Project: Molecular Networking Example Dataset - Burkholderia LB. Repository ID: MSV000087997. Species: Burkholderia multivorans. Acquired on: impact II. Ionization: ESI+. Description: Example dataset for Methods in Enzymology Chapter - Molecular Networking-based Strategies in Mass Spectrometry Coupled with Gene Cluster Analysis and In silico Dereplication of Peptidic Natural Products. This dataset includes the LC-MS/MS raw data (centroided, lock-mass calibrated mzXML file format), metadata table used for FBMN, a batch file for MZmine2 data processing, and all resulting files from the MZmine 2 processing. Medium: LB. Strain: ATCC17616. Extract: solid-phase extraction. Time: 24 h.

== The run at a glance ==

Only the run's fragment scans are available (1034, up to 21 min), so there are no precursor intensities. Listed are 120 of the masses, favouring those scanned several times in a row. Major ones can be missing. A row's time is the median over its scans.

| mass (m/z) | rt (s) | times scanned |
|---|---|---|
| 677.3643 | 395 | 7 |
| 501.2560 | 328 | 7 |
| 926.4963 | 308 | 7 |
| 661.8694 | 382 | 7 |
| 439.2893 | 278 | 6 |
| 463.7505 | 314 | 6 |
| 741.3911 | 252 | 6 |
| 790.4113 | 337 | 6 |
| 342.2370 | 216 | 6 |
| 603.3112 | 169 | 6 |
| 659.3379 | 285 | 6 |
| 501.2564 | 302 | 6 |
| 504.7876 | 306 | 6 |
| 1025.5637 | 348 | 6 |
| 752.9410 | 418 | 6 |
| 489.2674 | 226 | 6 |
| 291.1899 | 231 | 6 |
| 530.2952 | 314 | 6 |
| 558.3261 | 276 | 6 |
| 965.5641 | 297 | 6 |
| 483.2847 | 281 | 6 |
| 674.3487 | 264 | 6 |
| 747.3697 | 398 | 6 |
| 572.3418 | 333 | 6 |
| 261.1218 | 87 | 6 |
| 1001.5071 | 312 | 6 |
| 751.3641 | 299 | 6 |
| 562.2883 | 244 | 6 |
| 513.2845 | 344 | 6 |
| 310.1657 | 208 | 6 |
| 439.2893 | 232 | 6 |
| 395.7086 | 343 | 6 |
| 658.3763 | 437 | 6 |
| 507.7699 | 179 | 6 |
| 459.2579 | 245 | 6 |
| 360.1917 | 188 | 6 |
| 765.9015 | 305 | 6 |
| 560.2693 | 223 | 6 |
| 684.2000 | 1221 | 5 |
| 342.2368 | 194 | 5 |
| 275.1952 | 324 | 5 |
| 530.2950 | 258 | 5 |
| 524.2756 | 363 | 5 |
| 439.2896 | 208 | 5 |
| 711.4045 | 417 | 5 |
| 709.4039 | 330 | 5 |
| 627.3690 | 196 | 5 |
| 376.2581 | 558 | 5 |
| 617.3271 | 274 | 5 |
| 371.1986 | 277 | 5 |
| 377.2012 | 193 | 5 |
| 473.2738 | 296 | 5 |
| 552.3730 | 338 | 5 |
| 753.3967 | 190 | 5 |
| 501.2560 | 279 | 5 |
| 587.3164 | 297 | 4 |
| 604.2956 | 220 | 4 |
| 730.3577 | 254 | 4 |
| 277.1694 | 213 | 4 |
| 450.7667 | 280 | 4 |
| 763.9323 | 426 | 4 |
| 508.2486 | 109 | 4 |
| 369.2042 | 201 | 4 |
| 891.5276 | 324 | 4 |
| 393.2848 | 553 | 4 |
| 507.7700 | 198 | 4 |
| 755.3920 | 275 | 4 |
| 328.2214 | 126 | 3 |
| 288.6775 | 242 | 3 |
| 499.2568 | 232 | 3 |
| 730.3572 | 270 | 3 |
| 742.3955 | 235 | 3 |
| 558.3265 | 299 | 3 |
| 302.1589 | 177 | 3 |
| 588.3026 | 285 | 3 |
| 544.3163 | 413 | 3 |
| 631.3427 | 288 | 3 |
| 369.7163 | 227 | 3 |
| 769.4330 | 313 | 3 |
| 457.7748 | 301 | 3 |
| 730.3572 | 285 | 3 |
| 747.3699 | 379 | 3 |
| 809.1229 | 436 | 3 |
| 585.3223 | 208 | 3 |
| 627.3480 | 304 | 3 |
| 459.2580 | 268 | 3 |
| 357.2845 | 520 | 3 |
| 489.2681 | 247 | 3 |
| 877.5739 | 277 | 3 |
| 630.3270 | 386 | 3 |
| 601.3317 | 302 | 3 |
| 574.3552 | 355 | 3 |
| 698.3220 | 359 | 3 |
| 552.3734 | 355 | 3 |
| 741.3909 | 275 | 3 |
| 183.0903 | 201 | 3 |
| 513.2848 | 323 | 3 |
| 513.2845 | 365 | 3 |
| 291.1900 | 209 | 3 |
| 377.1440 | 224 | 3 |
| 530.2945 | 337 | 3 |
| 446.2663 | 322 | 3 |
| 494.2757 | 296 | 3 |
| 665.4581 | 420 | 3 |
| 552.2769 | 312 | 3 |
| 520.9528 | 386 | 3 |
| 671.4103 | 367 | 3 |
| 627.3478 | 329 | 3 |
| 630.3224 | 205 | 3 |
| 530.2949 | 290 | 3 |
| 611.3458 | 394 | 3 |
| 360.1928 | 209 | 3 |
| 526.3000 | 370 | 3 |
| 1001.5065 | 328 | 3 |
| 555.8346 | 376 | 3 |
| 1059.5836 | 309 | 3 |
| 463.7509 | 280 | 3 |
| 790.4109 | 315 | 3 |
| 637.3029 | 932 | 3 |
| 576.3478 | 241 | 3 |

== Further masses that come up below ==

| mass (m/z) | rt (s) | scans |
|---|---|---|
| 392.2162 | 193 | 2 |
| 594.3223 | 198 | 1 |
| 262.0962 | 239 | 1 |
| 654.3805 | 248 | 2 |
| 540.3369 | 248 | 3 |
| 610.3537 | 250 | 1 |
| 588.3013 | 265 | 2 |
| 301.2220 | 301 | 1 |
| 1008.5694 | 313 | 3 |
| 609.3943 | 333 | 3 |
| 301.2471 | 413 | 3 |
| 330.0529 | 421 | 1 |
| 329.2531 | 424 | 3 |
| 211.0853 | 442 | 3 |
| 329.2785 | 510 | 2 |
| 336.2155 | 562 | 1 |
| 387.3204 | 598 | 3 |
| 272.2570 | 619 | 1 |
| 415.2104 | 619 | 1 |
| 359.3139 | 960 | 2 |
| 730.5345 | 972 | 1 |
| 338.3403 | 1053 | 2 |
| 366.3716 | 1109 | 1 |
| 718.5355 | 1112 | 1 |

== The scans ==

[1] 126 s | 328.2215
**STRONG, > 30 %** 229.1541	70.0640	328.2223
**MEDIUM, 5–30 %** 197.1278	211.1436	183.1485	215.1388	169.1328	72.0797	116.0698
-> [M+H]+ of C16H29N3O4; a weak lead is Diprotin B, CC(C)CC(NC(=O)C1CCCN1C(=O)C(N)C(C)C)C(=O)O or something close to it. Likely class: Carboxylic acids and derivatives.
Possible structures for C16H29N3O4 [M+H]+ (probability): Diprotin B, CC(C)CC(NC(=O)C1CCCN1C(=O)C(N)C(C)C)C(=O)O, p=26% | CCC(C)C(NC(=O)C1CCCN1C(=O)C(N)C(C)C)C(=O)O, p=11% | none of these, p=63%
Peak assignments: 70.0640 C4H8N+ | 72.0797 C4H10N+ | 116.0698 C5H10NO2+ | 169.1328 C9H17N2O+ (C7H13NO3 lost) | 197.1278 C10H17N2O2+ (C6H13NO2 lost) | 211.1436 C11H19N2O2+ (C5H11NO2 lost) | 215.1388 C10H19N2O3+ (C6H11NO lost) | 229.1541 C11H21N2O3+ (C5H9NO lost) | 328.2223 precursor

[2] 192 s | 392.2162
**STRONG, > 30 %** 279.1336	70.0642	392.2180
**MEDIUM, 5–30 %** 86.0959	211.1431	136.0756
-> [M+H]+ of C20H29N3O5; a weak lead is Ile-Pro-Tyr, CCC(C)C(N)C(=O)N1CCCC1C(=O)NC(Cc1ccc(O)cc1)C(=O)O or something close to it. Likely class: Carboxylic acids and derivatives.
Possible structures for C20H29N3O5 [M+H]+ (probability): Ile-Pro-Tyr, CCC(C)C(N)C(=O)N1CCCC1C(=O)NC(Cc1ccc(O)cc1)C(=O)O, p=29% | Leu-Pro-Tyr, CC(C)CC(N)C(=O)N1CCCC1C(=O)NC(Cc1ccc(O)cc1)C(=O)O, p=15% | none of these, p=56%
Peak assignments: 70.0642 C4H8N+ | 86.0959 C5H12N+ | 136.0756 C8H10NO+ | 211.1431 C11H19N2O2+ (C9H11NO3 lost) | 279.1336 C14H19N2O4+ (C6H11NO lost) | 392.2180 precursor

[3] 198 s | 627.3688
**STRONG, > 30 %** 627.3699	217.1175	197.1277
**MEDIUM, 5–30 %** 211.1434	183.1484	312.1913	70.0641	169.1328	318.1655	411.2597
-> [M+H]+ of C29H50N6O9; a weak lead is CCC(C)C(NC(=O)C1CCCN1C(=O)C(N)C(C)C)C(=O)NC(C(=O)N1CCCC1C(=O)NC(C(=O)O)C(C)O)C(C)O or something close to it. Likely class: Polypeptides.
Possible structures for C29H50N6O9 [M+H]+ (probability): CCC(C)C(NC(=O)C1CCCN1C(=O)C(N)C(C)C)C(=O)NC(C(=O)N1CCCC1C(=O)NC(C(=O)O)C(C)O)C(C)O, p=12% | CC(C)CC(NC(=O)C1CCCN1C(=O)C(N)C(C)C)C(=O)NC(C(=O)N1CCCC1C(=O)NC(C(=O)O)C(C)O)C(C)O (in silico), p=3% | none of these, p=85%
Peak assignments: 70.0641 C4H8N+ | 169.1328 C9H17N2O+ | 197.1277 C10H17N2O2+ | 211.1434 C11H19N2O2+ | 318.1655 C13H24N3O6+ | 627.3699 precursor

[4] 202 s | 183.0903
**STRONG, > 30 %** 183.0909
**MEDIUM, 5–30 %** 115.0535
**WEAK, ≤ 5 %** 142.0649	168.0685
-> Harman, Cc1nccc2c1[nH]c1ccccc12; C12H10N2, [M+H]+. No standard was run. Likely class: Harmala alkaloids.
Possible structures for C12H10N2 [M+H]+ (probability): Harman, Cc1nccc2c1[nH]c1ccccc12, p=92% | none of these, p=8%
Peak assignments: 115.0535 C9H7+ (C3H4N2 lost) | 142.0649 C10H8N+ (C2H3N lost) | 183.0909 precursor

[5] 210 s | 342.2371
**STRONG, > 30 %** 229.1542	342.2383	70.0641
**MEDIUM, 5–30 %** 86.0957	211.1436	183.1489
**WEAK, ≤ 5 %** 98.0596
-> C17H31N3O4, seen as [M+H]+. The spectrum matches diprotin A, CCC(C)C(N)C(=O)N1CCCC1C(=O)NC(C(=O)O)C(C)CC (MSI level 2). No standard was run, so an isomer is possible. Compound class: Organic acids and derivatives > Carboxylic acids and derivatives.
Peak assignments: 70.0641 C4H8N+ | 86.0957 C5H12N+ | 98.0596 C5H8NO+ | 211.1436 C11H19N2O2+ (C6H13NO2 lost) | 229.1542 C11H21N2O3+ (C6H11NO lost) | 342.2383 precursor

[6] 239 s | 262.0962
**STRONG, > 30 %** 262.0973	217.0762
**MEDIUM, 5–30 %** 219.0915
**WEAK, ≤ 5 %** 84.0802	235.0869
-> [M+H]+ of C16H11N3O; best candidate, uncertain: 10H-indolo[3,2-b]quinoline-11-carboxamide, NC(=O)c1c2ccccc2nc2c1[nH]c1ccccc12.
Possible structures for C16H11N3O [M+H]+ (probability): 10H-indolo[3,2-b]quinoline-11-carboxamide, NC(=O)c1c2ccccc2nc2c1[nH]c1ccccc12, p=63% | none of these, p=37%
Peak assignments: 217.0762 C15H9N2+ (CH3NO lost) | 219.0915 C15H11N2+ (HNCO lost) | 262.0973 precursor

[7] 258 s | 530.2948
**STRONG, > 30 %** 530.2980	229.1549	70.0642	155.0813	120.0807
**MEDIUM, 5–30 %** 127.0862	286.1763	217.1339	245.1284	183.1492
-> [M+H]+ of C27H39N5O6; a weak lead is CCC(C)C(NC(=O)C1CCCN1C(=O)CNC(=O)C1CCCN1C(=O)C(N)Cc1ccccc1)C(=O)O or something close to it. Likely class: Polypeptides.
Possible structures for C27H39N5O6 [M+H]+ (probability): CCC(C)C(NC(=O)C1CCCN1C(=O)CNC(=O)C1CCCN1C(=O)C(N)Cc1ccccc1)C(=O)O, p=40% | CC(C)CC(NC(=O)C1CCCN1C(=O)CNC(=O)C1CCCN1C(=O)C(N)Cc1ccccc1)C(=O)O (in silico), p=4% | none of these, p=56%
Peak assignments: 70.0642 C4H8N+ | 120.0807 C8H10N+ | 127.0862 C6H11N2O+ | 155.0813 C7H11N2O2+ | 229.1549 C11H21N2O3+ | 245.1284 C14H17N2O2+ | 530.2980 precursor

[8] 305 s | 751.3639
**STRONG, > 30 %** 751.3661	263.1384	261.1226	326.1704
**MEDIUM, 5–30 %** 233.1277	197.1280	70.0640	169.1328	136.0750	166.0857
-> Likely CC(C)C(NC(=O)C1CCCN1C(=O)C(N)Cc1ccc(O)cc1)C(=O)NC(CCC(=O)O)C(=O)N1CCCC1C(=O)NC(Cc1ccccc1)C(=O)O or a close isomer (C38H50N6O10, [M+H]+).
Peak assignments: 70.0640 C4H8N+ | 136.0750 C8H10NO+ | 166.0857 C9H12NO2+ | 169.1328 C9H17N2O+ | 197.1280 C10H17N2O2+ | 233.1277 C13H17N2O2+ | 261.1226 C14H17N2O3+ | 263.1384 C14H19N2O3+ | 326.1704 C15H24N3O5+ | 751.3661 precursor

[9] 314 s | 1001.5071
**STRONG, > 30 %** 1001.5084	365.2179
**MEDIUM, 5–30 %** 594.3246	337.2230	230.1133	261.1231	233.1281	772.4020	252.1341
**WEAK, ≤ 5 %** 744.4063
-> [M+H]+ of C50H68N10O12; a weak lead is CCC(C)C(NC(=O)C1CCCN1C(=O)CNC(=O)C1CCCN1C(=O)C(Cc1ccccc1)NC(=O)C1CCCN1C(=O)C(N)Cc1ccc(O)cc1)C(=O)N1CCCC1C(=O)NC(CC(N)=O)C(=O)O or something close to it. Likely class: Carboxylic acids and derivatives.
Possible structures for C50H68N10O12 [M+H]+ (probability): CCC(C)C(NC(=O)C1CCCN1C(=O)CNC(=O)C1CCCN1C(=O)C(Cc1ccccc1)NC(=O)C1CCCN1C(=O)C(N)Cc1ccc(O)cc1)C(=O)N1CCCC1C(=O)NC(CC(N)=O)C(=O)O, p=38% | none of these, p=62%
Peak assignments: 233.1281 C13H17N2O2+ | 261.1231 C14H17N2O3+ | 1001.5084 precursor

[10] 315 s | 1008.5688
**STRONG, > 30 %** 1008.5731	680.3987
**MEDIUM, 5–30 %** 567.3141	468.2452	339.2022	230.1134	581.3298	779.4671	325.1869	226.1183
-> [M+H]+ of C46H77N11O14; a weak lead is CCC(C)C(NC(=O)C(CCC(=O)O)NC(=O)C(CC(C)C)NC(=O)C(CCC(N)=O)NC(=O)C1CCCN1C(=O)C(N)C(C)C)C(=O)NC(C(=O)N1CCCC1C(=O)NC(CC(N)=O)C(=O)O)C(C)C or something close to it.
Possible structures for C46H77N11O14 [M+H]+ (probability): CCC(C)C(NC(=O)C(CCC(=O)O)NC(=O)C(CC(C)C)NC(=O)C(CCC(N)=O)NC(=O)C1CCCN1C(=O)C(N)C(C)C)C(=O)NC(C(=O)N1CCCC1C(=O)NC(CC(N)=O)C(=O)O)C(C)C, p=26% | none of these, p=74%
Peak assignments: 226.1183 C10H16N3O3+ | 1008.5731 precursor

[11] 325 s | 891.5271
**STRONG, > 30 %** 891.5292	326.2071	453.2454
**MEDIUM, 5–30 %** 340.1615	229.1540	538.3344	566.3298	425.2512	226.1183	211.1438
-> [M+H]+ of C42H70N10O11; a weak lead is CCC(C)C(NC(=O)C(CC(N)=O)NC(=O)C(CCC(N)=O)NC(=O)C1CCCN1C(=O)C(N)CC(C)C)C(=O)N1CCCC1C(=O)N1CCCC1C(=O)NC(CC(C)C)C(=O)O or something close to it.
Possible structures for C42H70N10O11 [M+H]+ (probability): CCC(C)C(NC(=O)C(CC(N)=O)NC(=O)C(CCC(N)=O)NC(=O)C1CCCN1C(=O)C(N)CC(C)C)C(=O)N1CCCC1C(=O)N1CCCC1C(=O)NC(CC(C)C)C(=O)O, p=13% | none of these, p=87%
Peak assignments: 211.1438 C11H19N2O2+ | 226.1183 C10H16N3O3+ | 229.1540 C11H21N2O3+ | 891.5292 precursor

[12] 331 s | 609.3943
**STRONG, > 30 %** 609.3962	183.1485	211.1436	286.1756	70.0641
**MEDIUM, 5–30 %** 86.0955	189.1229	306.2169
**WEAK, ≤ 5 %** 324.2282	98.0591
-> [M+H]+ of C30H52N6O7; a weak lead is CCC(C)C(N)C(=O)NC(CC(C)C)C(=O)N1CCCC1C(=O)NC(C(=O)N1CCCC1C(=O)NC(C)C(=O)O)C(C)C or something close to it. Likely class: Polypeptides.
Peak assignments: 70.0641 C4H8N+ | 86.0955 C5H12N+ | 189.1229 C8H17N2O3+ | 211.1436 C11H19N2O2+ | 286.1756 C13H24N3O4+ | 306.2169 C17H28N3O2+ | 609.3962 precursor

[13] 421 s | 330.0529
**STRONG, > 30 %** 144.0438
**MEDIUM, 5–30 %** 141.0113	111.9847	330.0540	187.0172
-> Likely Indolokine A3, O=C(O)CNC(=O)c1csc(C(=O)c2c[nH]c3ccccc23)n1 (C15H11N3O4S, [M+H]+). Likely class: Carboxylic acids and derivatives.
Possible structures for C15H11N3O4S [M+H]+ (probability): Indolokine A3, O=C(O)CNC(=O)c1csc(C(=O)c2c[nH]c3ccccc23)n1, p=78% | none of these, p=22%
Peak assignments: 111.9847 C4H2NOS+ | 141.0113 C5H5N2OS+ (C10H7NO3 lost) | 144.0438 C9H6NO+ (piece *C(=O)c1c[nH]c2ccccc12) | 330.0540 precursor

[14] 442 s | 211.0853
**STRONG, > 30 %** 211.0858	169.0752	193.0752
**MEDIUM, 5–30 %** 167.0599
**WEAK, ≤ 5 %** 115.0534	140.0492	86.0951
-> 1-acetyl beta carboline, CC(=O)c1nccc2c1[nH]c1ccccc12; C13H10N2O, [M+H]+. No standard was run. Likely class: Harmala alkaloids.
Possible structures for C13H10N2O [M+H]+ (probability): 1-acetyl beta carboline, CC(=O)c1nccc2c1[nH]c1ccccc12, p=92% | none of these, p=8%
Peak assignments: 115.0534 C9H7+ (C4H4N2O lost) | 140.0492 C10H6N+ (C3H5NO lost) | 167.0599 C11H7N2+ (C2H4O lost) | 169.0752 C11H9N2+ (C2H2O lost) | 193.0752 C13H9N2+ (H2O lost) | 211.0858 precursor

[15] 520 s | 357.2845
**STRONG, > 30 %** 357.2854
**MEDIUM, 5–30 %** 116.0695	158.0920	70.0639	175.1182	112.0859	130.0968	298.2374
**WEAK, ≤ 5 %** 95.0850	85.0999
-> [M+H]+ of C18H36N4O3. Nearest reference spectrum Arg-C12:0, CCCCCCCCCCCC(=O)NC(CCCN=C(N)N)C(=O)O; the fit is partial, so an isomer is as likely. Chain, branch and double-bond positions are not determined. Compound class: Organic acids and derivatives > Carboxylic acids and derivatives.
Peak assignments: 70.0639 C4H8N+ | 85.0999 C6H13+ | 95.0850 C7H11+ | 112.0859 C5H10N3+ | 116.0695 C5H10NO2+ | 130.0968 C5H12N3O+ | 158.0920 C6H12N3O2+ (C12H25NO lost) | 175.1182 C6H15N4O2+ (C12H22O lost) | 298.2374 C17H32NO3+ (CH5N3 lost) | 357.2854 precursor

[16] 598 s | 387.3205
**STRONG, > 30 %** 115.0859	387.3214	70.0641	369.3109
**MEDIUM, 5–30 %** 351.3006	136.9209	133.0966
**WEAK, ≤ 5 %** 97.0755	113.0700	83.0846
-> Level 3: C21H42N2O4 | [M+H]+ | 3-hydroxyhexadecanoyl ornithine or isomer | CCCCCCCCCCCCCC(O)CC(=O)NC(CCCN)C(=O)O Branching and double-bond position are not determined by this spectrum.
Peak assignments: 70.0641 C4H8N+ | 83.0846 C6H11+ | 113.0700 C5H9N2O+ | 115.0859 C5H11N2O+ | 133.0966 C5H13N2O2+ | 351.3006 C21H39N2O2+ (2 H2O lost) | 369.3109 C21H41N2O3+ (H2O lost) | 387.3214 precursor

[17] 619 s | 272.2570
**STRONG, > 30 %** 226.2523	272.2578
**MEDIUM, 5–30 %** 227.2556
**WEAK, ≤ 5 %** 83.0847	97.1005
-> [M+H]+ of C16H33NO2; a weak lead is 2-aminohexadecanoic acid, CCCCCCCCCCCCCCC(N)C(=O)O or something close to it. Likely class: Carboxylic acids and derivatives.
Peak assignments: 83.0847 C6H11+ (C10H23NO2 lost) | 226.2523 C15H32N+ (CH2O2 lost) | 272.2578 precursor

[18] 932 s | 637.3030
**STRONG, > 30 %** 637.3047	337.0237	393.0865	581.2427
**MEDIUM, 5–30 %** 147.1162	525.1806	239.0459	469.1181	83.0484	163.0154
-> [M+H]+ of C33H50O8P2; best candidate, uncertain: CC(C)(C)c1ccc(OP2(=O)OCC3(CO2)COP(=O)(Oc2ccc(C(C)(C)C)cc2C(C)(C)C)OC3)c(C(C)(C)C)c1.
Possible structures for C33H50O8P2 [M+H]+ (probability): CC(C)(C)c1ccc(OP2(=O)OCC3(CO2)COP(=O)(Oc2ccc(C(C)(C)C)cc2C(C)(C)C)OC3)c(C(C)(C)C)c1, p=64% | none of these, p=36%
Peak assignments: 83.0484 C5H7O+ | 147.1162 C11H15+ | 163.0154 C5H8O4P+ | 239.0459 C11H12O4P+ | 393.0865 C15H23O8P2+ | 469.1181 C21H27O8P2+ (C12H24 lost) | 525.1806 C25H35O8P2+ (C8H16 lost) | 581.2427 C29H43O8P2+ (C4H8 lost) | 637.3047 precursor

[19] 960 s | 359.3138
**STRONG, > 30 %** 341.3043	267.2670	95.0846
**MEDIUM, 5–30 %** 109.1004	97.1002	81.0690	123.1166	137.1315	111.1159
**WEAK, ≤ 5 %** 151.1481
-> Probably MG 18:0, C21H42O4, as [M+H]+.
Peak assignments: 81.0690 C6H9+ | 95.0846 C7H11+ | 97.1002 C7H13+ | 109.1004 C8H13+ | 111.1159 C8H15+ | 123.1166 C9H15+ | 137.1315 C10H17+ | 151.1481 C11H19+ | 267.2670 C18H35O+ (C3H8O3 lost) | 341.3043 C21H41O3+ (H2O lost)

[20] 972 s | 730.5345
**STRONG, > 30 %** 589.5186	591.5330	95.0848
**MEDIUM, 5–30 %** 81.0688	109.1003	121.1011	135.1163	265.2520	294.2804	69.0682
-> Lipid: PE 35:2 (C40H76NO8P, [M+H]+). Sum composition; the individual chains are not resolved.
Peak assignments: 81.0688 C6H9+ | 95.0848 C7H11+ | 109.1003 C8H13+ | 121.1011 C9H13+ | 135.1163 C10H15+ | 265.2520 C18H33O+ | 589.5186 C38H69O4+ (C2H8NO4P lost) | 591.5330 C38H71O4+ (C2H6NO4P lost)

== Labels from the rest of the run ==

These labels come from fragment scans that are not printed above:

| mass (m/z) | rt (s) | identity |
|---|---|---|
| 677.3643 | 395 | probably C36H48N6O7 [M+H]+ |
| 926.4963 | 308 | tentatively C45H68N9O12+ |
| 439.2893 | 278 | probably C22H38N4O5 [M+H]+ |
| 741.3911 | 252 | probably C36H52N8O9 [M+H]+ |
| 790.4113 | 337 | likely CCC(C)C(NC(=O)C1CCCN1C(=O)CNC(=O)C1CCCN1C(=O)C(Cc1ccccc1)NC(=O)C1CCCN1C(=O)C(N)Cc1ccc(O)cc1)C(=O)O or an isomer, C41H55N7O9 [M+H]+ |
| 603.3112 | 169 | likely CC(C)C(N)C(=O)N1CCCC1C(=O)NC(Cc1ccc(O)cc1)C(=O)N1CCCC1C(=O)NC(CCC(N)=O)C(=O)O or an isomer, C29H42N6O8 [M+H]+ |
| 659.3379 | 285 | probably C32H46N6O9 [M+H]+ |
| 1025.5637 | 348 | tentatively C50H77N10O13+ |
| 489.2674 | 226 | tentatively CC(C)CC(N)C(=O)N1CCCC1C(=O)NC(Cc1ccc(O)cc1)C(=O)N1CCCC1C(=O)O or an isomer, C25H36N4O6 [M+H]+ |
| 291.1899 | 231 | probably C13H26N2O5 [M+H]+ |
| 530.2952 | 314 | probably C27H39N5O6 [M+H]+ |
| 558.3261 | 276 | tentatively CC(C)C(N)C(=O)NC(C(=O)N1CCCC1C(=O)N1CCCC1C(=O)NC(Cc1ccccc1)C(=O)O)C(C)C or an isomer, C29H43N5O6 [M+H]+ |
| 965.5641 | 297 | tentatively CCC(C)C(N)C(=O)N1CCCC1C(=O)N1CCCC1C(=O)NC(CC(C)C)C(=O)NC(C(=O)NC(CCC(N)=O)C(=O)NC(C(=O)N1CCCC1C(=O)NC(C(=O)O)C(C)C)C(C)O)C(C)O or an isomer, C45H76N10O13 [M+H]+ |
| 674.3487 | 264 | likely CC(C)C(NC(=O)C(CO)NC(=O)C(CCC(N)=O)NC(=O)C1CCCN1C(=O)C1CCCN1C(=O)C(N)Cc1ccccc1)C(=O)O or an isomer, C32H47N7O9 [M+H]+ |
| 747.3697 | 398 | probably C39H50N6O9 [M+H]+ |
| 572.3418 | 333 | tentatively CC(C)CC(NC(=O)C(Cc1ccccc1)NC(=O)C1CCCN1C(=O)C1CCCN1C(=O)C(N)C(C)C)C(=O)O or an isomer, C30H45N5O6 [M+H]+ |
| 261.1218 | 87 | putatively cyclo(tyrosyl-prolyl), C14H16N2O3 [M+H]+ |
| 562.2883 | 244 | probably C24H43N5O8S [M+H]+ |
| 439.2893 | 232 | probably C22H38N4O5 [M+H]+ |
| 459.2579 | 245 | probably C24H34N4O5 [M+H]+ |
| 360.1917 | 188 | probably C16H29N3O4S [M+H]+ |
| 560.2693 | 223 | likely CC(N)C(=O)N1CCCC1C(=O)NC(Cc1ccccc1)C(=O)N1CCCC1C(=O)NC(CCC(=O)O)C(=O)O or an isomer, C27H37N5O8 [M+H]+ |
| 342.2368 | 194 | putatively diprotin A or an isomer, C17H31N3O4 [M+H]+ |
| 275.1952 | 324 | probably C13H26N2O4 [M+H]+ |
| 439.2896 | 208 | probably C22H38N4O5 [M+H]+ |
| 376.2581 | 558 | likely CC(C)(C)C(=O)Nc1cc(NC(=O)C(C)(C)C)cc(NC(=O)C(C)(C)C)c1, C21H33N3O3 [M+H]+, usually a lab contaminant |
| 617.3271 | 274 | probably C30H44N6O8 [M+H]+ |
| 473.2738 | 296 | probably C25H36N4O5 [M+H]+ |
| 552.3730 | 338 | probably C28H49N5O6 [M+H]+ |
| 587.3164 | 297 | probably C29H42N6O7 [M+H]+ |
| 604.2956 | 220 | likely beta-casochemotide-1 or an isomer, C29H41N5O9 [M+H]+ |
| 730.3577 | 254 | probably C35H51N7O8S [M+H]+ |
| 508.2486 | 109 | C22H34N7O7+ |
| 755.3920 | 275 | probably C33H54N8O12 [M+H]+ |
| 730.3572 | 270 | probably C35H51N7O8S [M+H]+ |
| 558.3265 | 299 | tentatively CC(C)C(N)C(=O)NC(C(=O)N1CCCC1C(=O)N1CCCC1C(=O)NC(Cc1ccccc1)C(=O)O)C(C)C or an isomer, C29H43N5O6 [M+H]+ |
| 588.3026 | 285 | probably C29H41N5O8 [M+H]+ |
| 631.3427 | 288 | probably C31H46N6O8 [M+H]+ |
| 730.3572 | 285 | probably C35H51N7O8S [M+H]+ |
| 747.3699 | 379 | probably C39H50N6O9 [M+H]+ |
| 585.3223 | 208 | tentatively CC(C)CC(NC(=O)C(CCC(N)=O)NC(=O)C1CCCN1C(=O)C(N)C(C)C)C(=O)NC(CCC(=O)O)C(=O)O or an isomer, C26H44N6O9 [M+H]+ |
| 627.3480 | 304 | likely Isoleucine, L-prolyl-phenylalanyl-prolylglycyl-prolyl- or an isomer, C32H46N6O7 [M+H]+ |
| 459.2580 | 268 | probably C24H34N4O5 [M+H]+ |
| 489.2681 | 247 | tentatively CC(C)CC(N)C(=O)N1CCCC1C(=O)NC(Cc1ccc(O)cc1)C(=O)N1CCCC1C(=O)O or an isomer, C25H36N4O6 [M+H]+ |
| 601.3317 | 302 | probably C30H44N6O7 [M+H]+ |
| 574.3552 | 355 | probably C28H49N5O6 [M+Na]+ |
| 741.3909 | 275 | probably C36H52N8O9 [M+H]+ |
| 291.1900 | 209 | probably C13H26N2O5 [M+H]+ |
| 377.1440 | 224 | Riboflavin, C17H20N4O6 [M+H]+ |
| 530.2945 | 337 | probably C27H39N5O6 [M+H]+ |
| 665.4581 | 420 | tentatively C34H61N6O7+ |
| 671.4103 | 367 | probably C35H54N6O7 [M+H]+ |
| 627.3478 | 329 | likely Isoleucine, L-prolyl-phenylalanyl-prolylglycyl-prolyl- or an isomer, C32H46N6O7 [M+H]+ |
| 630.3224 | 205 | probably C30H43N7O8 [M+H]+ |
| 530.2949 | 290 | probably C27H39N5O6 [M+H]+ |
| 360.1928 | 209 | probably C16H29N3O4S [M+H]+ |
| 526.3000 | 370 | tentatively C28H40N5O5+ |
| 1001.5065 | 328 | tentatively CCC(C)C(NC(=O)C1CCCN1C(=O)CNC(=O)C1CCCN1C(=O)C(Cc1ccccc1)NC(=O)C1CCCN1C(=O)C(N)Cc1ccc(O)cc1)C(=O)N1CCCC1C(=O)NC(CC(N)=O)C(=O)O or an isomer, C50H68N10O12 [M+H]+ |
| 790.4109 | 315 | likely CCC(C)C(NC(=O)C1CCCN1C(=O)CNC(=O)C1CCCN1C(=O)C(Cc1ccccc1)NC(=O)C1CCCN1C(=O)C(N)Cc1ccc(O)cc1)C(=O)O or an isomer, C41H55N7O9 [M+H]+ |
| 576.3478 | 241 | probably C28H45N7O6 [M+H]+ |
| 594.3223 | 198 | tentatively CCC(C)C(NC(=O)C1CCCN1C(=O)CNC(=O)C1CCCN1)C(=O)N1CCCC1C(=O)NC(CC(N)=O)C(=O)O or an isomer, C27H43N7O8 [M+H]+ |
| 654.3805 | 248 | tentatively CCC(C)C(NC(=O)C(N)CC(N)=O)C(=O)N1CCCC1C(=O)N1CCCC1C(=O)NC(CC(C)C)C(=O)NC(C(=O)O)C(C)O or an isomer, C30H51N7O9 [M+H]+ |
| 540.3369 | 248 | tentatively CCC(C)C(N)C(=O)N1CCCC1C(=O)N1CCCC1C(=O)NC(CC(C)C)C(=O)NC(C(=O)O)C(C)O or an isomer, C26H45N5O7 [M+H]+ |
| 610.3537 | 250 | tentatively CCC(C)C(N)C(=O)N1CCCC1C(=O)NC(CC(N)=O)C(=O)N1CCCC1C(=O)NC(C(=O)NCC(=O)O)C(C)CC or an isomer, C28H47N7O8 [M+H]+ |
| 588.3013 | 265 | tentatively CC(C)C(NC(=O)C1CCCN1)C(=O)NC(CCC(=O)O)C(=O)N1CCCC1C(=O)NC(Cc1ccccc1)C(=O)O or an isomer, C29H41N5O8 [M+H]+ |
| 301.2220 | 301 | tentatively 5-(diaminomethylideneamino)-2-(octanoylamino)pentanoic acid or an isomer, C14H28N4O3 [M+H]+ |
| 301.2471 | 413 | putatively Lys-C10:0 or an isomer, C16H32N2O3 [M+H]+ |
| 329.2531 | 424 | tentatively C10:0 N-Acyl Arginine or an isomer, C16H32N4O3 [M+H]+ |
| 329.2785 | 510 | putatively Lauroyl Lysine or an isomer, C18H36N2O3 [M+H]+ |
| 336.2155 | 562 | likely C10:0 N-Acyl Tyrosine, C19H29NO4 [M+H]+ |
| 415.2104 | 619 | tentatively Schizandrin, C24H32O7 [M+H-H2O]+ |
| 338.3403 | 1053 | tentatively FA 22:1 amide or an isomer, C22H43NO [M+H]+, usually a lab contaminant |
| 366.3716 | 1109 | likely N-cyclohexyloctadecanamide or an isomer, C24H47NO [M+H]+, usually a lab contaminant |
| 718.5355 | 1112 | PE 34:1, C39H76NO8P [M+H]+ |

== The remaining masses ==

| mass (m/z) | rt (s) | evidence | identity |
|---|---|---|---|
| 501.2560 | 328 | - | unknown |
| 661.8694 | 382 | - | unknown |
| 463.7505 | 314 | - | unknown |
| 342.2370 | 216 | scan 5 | putatively diprotin A or an isomer, C17H31N3O4 [M+H]+ |
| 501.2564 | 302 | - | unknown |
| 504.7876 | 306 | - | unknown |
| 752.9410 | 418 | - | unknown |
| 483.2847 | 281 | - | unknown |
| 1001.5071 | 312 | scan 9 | tentatively CCC(C)C(NC(=O)C1CCCN1C(=O)CNC(=O)C1CCCN1C(=O)C(Cc1ccccc1)NC(=O)C1CCCN1C(=O)C(N)Cc1ccc(O)cc1)C(=O)N1CCCC1C(=O)NC(CC(N)=O)C(=O)O or an isomer, C50H68N10O12 [M+H]+ |
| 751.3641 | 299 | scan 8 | likely CC(C)C(NC(=O)C1CCCN1C(=O)C(N)Cc1ccc(O)cc1)C(=O)NC(CCC(=O)O)C(=O)N1CCCC1C(=O)NC(Cc1ccccc1)C(=O)O or an isomer, C38H50N6O10 [M+H]+ |
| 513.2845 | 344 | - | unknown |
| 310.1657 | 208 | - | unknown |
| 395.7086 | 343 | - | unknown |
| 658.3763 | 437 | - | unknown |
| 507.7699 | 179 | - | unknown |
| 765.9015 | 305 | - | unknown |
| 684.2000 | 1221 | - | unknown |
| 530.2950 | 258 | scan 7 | tentatively CCC(C)C(NC(=O)C1CCCN1C(=O)CNC(=O)C1CCCN1C(=O)C(N)Cc1ccccc1)C(=O)O or an isomer, C27H39N5O6 [M+H]+ |
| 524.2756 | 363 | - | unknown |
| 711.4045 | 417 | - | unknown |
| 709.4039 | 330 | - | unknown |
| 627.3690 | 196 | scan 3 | tentatively CCC(C)C(NC(=O)C1CCCN1C(=O)C(N)C(C)C)C(=O)NC(C(=O)N1CCCC1C(=O)NC(C(=O)O)C(C)O)C(C)O or an isomer, C29H50N6O9 [M+H]+ |
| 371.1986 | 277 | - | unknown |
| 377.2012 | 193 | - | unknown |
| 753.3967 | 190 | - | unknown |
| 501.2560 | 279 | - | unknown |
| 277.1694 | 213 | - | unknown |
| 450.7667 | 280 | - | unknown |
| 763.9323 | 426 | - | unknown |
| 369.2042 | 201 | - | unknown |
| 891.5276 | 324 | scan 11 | tentatively CCC(C)C(NC(=O)C(CC(N)=O)NC(=O)C(CCC(N)=O)NC(=O)C1CCCN1C(=O)C(N)CC(C)C)C(=O)N1CCCC1C(=O)N1CCCC1C(=O)NC(CC(C)C)C(=O)O or an isomer, C42H70N10O11 [M+H]+ |
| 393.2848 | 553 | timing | probably [M+NH4]+ of the molecule that gives 376.2581 (C21H33N3O3), usually a lab contaminant |
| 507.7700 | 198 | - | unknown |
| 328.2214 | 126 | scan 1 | tentatively Diprotin B or an isomer, C16H29N3O4 [M+H]+ |
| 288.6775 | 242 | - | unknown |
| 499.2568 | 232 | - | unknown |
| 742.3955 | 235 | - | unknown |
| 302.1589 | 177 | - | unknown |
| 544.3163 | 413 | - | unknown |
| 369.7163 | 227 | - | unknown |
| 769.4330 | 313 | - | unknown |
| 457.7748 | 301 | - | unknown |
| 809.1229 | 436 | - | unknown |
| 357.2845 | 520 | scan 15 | tentatively Arg-C12:0 or an isomer, C18H36N4O3 [M+H]+ |
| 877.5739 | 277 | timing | probably [2M+H]+ of the molecule that gives 439.2893 (C22H38N4O5) |
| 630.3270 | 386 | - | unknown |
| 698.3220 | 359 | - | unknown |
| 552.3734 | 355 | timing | probably [M+H]+ of the molecule that gives 574.3552 (C28H49N5O6) |
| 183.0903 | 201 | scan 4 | Harman, C12H10N2 [M+H]+ |
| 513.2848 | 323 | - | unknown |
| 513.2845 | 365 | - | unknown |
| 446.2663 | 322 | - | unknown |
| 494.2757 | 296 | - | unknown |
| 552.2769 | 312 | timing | probably [M+Na]+ of the molecule that gives 530.2952 (C27H39N5O6) |
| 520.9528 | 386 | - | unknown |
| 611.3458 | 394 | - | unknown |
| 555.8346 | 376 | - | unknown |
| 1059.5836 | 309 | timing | probably [2M+H]+ of the molecule that gives 530.2952 (C27H39N5O6) |
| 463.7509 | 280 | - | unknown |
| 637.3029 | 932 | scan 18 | tentatively CC(C)(C)c1ccc(OP2(=O)OCC3(CO2)COP(=O)(Oc2ccc(C(C)(C)C)cc2C(C)(C)C)OC3)c(C(C)(C)C)c1, C33H50O8P2 [M+H]+, usually a lab contaminant |
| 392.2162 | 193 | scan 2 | tentatively Ile-Pro-Tyr or an isomer, C20H29N3O5 [M+H]+ |
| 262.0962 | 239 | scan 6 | tentatively 10H-indolo[3,2-b]quinoline-11-carboxamide, C16H11N3O [M+H]+ |
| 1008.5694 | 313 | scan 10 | tentatively CCC(C)C(NC(=O)C(CCC(=O)O)NC(=O)C(CC(C)C)NC(=O)C(CCC(N)=O)NC(=O)C1CCCN1C(=O)C(N)C(C)C)C(=O)NC(C(=O)N1CCCC1C(=O)NC(CC(N)=O)C(=O)O)C(C)C or an isomer, C46H77N11O14 [M+H]+ |
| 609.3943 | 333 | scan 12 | tentatively CCC(C)C(N)C(=O)NC(CC(C)C)C(=O)N1CCCC1C(=O)NC(C(=O)N1CCCC1C(=O)NC(C)C(=O)O)C(C)C or an isomer, C30H52N6O7 [M+H]+ |
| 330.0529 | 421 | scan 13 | likely Indolokine A3, C15H11N3O4S [M+H]+ |
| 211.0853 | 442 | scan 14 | 1-acetyl beta carboline, C13H10N2O [M+H]+ |
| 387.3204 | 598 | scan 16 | tentatively 3-hydroxyhexadecanoyl ornithine or an isomer, C21H42N2O4 [M+H]+ |
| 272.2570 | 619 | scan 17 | tentatively 2-aminohexadecanoic acid or an isomer, C16H33NO2 [M+H]+ |
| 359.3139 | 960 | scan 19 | likely MG 18:0, C21H42O4 [M+H]+ |
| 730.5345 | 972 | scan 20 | PE 35:2, C40H76NO8P [M+H]+ |

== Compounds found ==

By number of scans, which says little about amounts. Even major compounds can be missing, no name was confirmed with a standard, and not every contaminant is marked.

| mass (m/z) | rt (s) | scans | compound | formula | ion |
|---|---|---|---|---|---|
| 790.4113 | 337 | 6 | likely CCC(C)C(NC(=O)C1CCCN1C(=O)CNC(=O)C1CCCN1C(=O)C(Cc1ccccc1)NC(=O)C1CCCN1C(=O)C(N)Cc1ccc(O)cc1)C(=O)O or an isomer | C41H55N7O9 | [M+H]+ |
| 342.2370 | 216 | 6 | putatively diprotin A or an isomer | C17H31N3O4 | [M+H]+ |
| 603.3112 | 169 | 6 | likely CC(C)C(N)C(=O)N1CCCC1C(=O)NC(Cc1ccc(O)cc1)C(=O)N1CCCC1C(=O)NC(CCC(N)=O)C(=O)O or an isomer | C29H42N6O8 | [M+H]+ |
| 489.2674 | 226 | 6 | tentatively CC(C)CC(N)C(=O)N1CCCC1C(=O)NC(Cc1ccc(O)cc1)C(=O)N1CCCC1C(=O)O or an isomer | C25H36N4O6 | [M+H]+ |
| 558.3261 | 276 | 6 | tentatively CC(C)C(N)C(=O)NC(C(=O)N1CCCC1C(=O)N1CCCC1C(=O)NC(Cc1ccccc1)C(=O)O)C(C)C or an isomer | C29H43N5O6 | [M+H]+ |
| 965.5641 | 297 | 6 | tentatively CCC(C)C(N)C(=O)N1CCCC1C(=O)N1CCCC1C(=O)NC(CC(C)C)C(=O)NC(C(=O)NC(CCC(N)=O)C(=O)NC(C(=O)N1CCCC1C(=O)NC(C(=O)O)C(C)C)C(C)O)C(C)O or an isomer | C45H76N10O13 | [M+H]+ |
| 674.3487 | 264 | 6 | likely CC(C)C(NC(=O)C(CO)NC(=O)C(CCC(N)=O)NC(=O)C1CCCN1C(=O)C1CCCN1C(=O)C(N)Cc1ccccc1)C(=O)O or an isomer | C32H47N7O9 | [M+H]+ |
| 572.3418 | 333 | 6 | tentatively CC(C)CC(NC(=O)C(Cc1ccccc1)NC(=O)C1CCCN1C(=O)C1CCCN1C(=O)C(N)C(C)C)C(=O)O or an isomer | C30H45N5O6 | [M+H]+ |
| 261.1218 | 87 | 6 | putatively cyclo(tyrosyl-prolyl) | C14H16N2O3 | [M+H]+ |
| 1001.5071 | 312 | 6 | tentatively CCC(C)C(NC(=O)C1CCCN1C(=O)CNC(=O)C1CCCN1C(=O)C(Cc1ccccc1)NC(=O)C1CCCN1C(=O)C(N)Cc1ccc(O)cc1)C(=O)N1CCCC1C(=O)NC(CC(N)=O)C(=O)O or an isomer | C50H68N10O12 | [M+H]+ |
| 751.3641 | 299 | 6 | likely CC(C)C(NC(=O)C1CCCN1C(=O)C(N)Cc1ccc(O)cc1)C(=O)NC(CCC(=O)O)C(=O)N1CCCC1C(=O)NC(Cc1ccccc1)C(=O)O or an isomer | C38H50N6O10 | [M+H]+ |
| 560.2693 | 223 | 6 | likely CC(N)C(=O)N1CCCC1C(=O)NC(Cc1ccccc1)C(=O)N1CCCC1C(=O)NC(CCC(=O)O)C(=O)O or an isomer | C27H37N5O8 | [M+H]+ |
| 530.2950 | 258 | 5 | tentatively CCC(C)C(NC(=O)C1CCCN1C(=O)CNC(=O)C1CCCN1C(=O)C(N)Cc1ccccc1)C(=O)O or an isomer | C27H39N5O6 | [M+H]+ |
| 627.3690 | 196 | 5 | tentatively CCC(C)C(NC(=O)C1CCCN1C(=O)C(N)C(C)C)C(=O)NC(C(=O)N1CCCC1C(=O)NC(C(=O)O)C(C)O)C(C)O or an isomer | C29H50N6O9 | [M+H]+ |
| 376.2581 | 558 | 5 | likely CC(C)(C)C(=O)Nc1cc(NC(=O)C(C)(C)C)cc(NC(=O)C(C)(C)C)c1, usually a lab contaminant | C21H33N3O3 | [M+H]+ |
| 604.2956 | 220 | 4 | likely beta-casochemotide-1 or an isomer | C29H41N5O9 | [M+H]+ |
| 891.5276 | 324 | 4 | tentatively CCC(C)C(NC(=O)C(CC(N)=O)NC(=O)C(CCC(N)=O)NC(=O)C1CCCN1C(=O)C(N)CC(C)C)C(=O)N1CCCC1C(=O)N1CCCC1C(=O)NC(CC(C)C)C(=O)O or an isomer | C42H70N10O11 | [M+H]+ |
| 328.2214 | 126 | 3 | tentatively Diprotin B or an isomer | C16H29N3O4 | [M+H]+ |
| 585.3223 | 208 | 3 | tentatively CC(C)CC(NC(=O)C(CCC(N)=O)NC(=O)C1CCCN1C(=O)C(N)C(C)C)C(=O)NC(CCC(=O)O)C(=O)O or an isomer | C26H44N6O9 | [M+H]+ |
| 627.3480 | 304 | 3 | likely Isoleucine, L-prolyl-phenylalanyl-prolylglycyl-prolyl- or an isomer | C32H46N6O7 | [M+H]+ |
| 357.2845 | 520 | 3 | tentatively Arg-C12:0 or an isomer | C18H36N4O3 | [M+H]+ |
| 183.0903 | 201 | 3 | Harman | C12H10N2 | [M+H]+ |
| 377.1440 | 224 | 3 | Riboflavin | C17H20N4O6 | [M+H]+ |
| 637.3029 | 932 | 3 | tentatively CC(C)(C)c1ccc(OP2(=O)OCC3(CO2)COP(=O)(Oc2ccc(C(C)(C)C)cc2C(C)(C)C)OC3)c(C(C)(C)C)c1, usually a lab contaminant | C33H50O8P2 | [M+H]+ |
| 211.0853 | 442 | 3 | 1-acetyl beta carboline | C13H10N2O | [M+H]+ |
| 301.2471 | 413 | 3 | putatively Lys-C10:0 or an isomer | C16H32N2O3 | [M+H]+ |
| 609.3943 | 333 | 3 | tentatively CCC(C)C(N)C(=O)NC(CC(C)C)C(=O)N1CCCC1C(=O)NC(C(=O)N1CCCC1C(=O)NC(C)C(=O)O)C(C)C or an isomer | C30H52N6O7 | [M+H]+ |
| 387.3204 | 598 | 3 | tentatively 3-hydroxyhexadecanoyl ornithine or an isomer | C21H42N2O4 | [M+H]+ |
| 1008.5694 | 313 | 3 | tentatively CCC(C)C(NC(=O)C(CCC(=O)O)NC(=O)C(CC(C)C)NC(=O)C(CCC(N)=O)NC(=O)C1CCCN1C(=O)C(N)C(C)C)C(=O)NC(C(=O)N1CCCC1C(=O)NC(CC(N)=O)C(=O)O)C(C)C or an isomer | C46H77N11O14 | [M+H]+ |
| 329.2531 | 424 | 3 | tentatively C10:0 N-Acyl Arginine or an isomer | C16H32N4O3 | [M+H]+ |
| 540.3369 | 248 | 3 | tentatively CCC(C)C(N)C(=O)N1CCCC1C(=O)N1CCCC1C(=O)NC(CC(C)C)C(=O)NC(C(=O)O)C(C)O or an isomer | C26H45N5O7 | [M+H]+ |
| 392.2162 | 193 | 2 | tentatively Ile-Pro-Tyr or an isomer | C20H29N3O5 | [M+H]+ |
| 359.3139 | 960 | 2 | likely MG 18:0 | C21H42O4 | [M+H]+ |
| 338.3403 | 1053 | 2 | tentatively FA 22:1 amide or an isomer, usually a lab contaminant | C22H43NO | [M+H]+ |
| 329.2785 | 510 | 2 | putatively Lauroyl Lysine or an isomer | C18H36N2O3 | [M+H]+ |
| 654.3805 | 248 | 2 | tentatively CCC(C)C(NC(=O)C(N)CC(N)=O)C(=O)N1CCCC1C(=O)N1CCCC1C(=O)NC(CC(C)C)C(=O)NC(C(=O)O)C(C)O or an isomer | C30H51N7O9 | [M+H]+ |
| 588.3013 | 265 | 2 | tentatively CC(C)C(NC(=O)C1CCCN1)C(=O)NC(CCC(=O)O)C(=O)N1CCCC1C(=O)NC(Cc1ccccc1)C(=O)O or an isomer | C29H41N5O8 | [M+H]+ |
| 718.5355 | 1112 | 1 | PE 34:1 | C39H76NO8P | [M+H]+ |
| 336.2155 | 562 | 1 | likely C10:0 N-Acyl Tyrosine | C19H29NO4 | [M+H]+ |
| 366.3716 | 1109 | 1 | likely N-cyclohexyloctadecanamide or an isomer, usually a lab contaminant | C24H47NO | [M+H]+ |
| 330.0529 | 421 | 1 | likely Indolokine A3 | C15H11N3O4S | [M+H]+ |
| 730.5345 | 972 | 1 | PE 35:2 | C40H76NO8P | [M+H]+ |
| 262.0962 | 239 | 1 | tentatively 10H-indolo[3,2-b]quinoline-11-carboxamide | C16H11N3O | [M+H]+ |
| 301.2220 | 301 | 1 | tentatively 5-(diaminomethylideneamino)-2-(octanoylamino)pentanoic acid or an isomer | C14H28N4O3 | [M+H]+ |
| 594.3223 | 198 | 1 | tentatively CCC(C)C(NC(=O)C1CCCN1C(=O)CNC(=O)C1CCCN1)C(=O)N1CCCC1C(=O)NC(CC(N)=O)C(=O)O or an isomer | C27H43N7O8 | [M+H]+ |
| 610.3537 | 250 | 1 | tentatively CCC(C)C(N)C(=O)N1CCCC1C(=O)NC(CC(N)=O)C(=O)N1CCCC1C(=O)NC(C(=O)NCC(=O)O)C(C)CC or an isomer | C28H47N7O8 | [M+H]+ |
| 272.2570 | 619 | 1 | tentatively 2-aminohexadecanoic acid or an isomer | C16H33NO2 | [M+H]+ |
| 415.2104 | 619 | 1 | tentatively Schizandrin | C24H32O7 | [M+H-H2O]+ |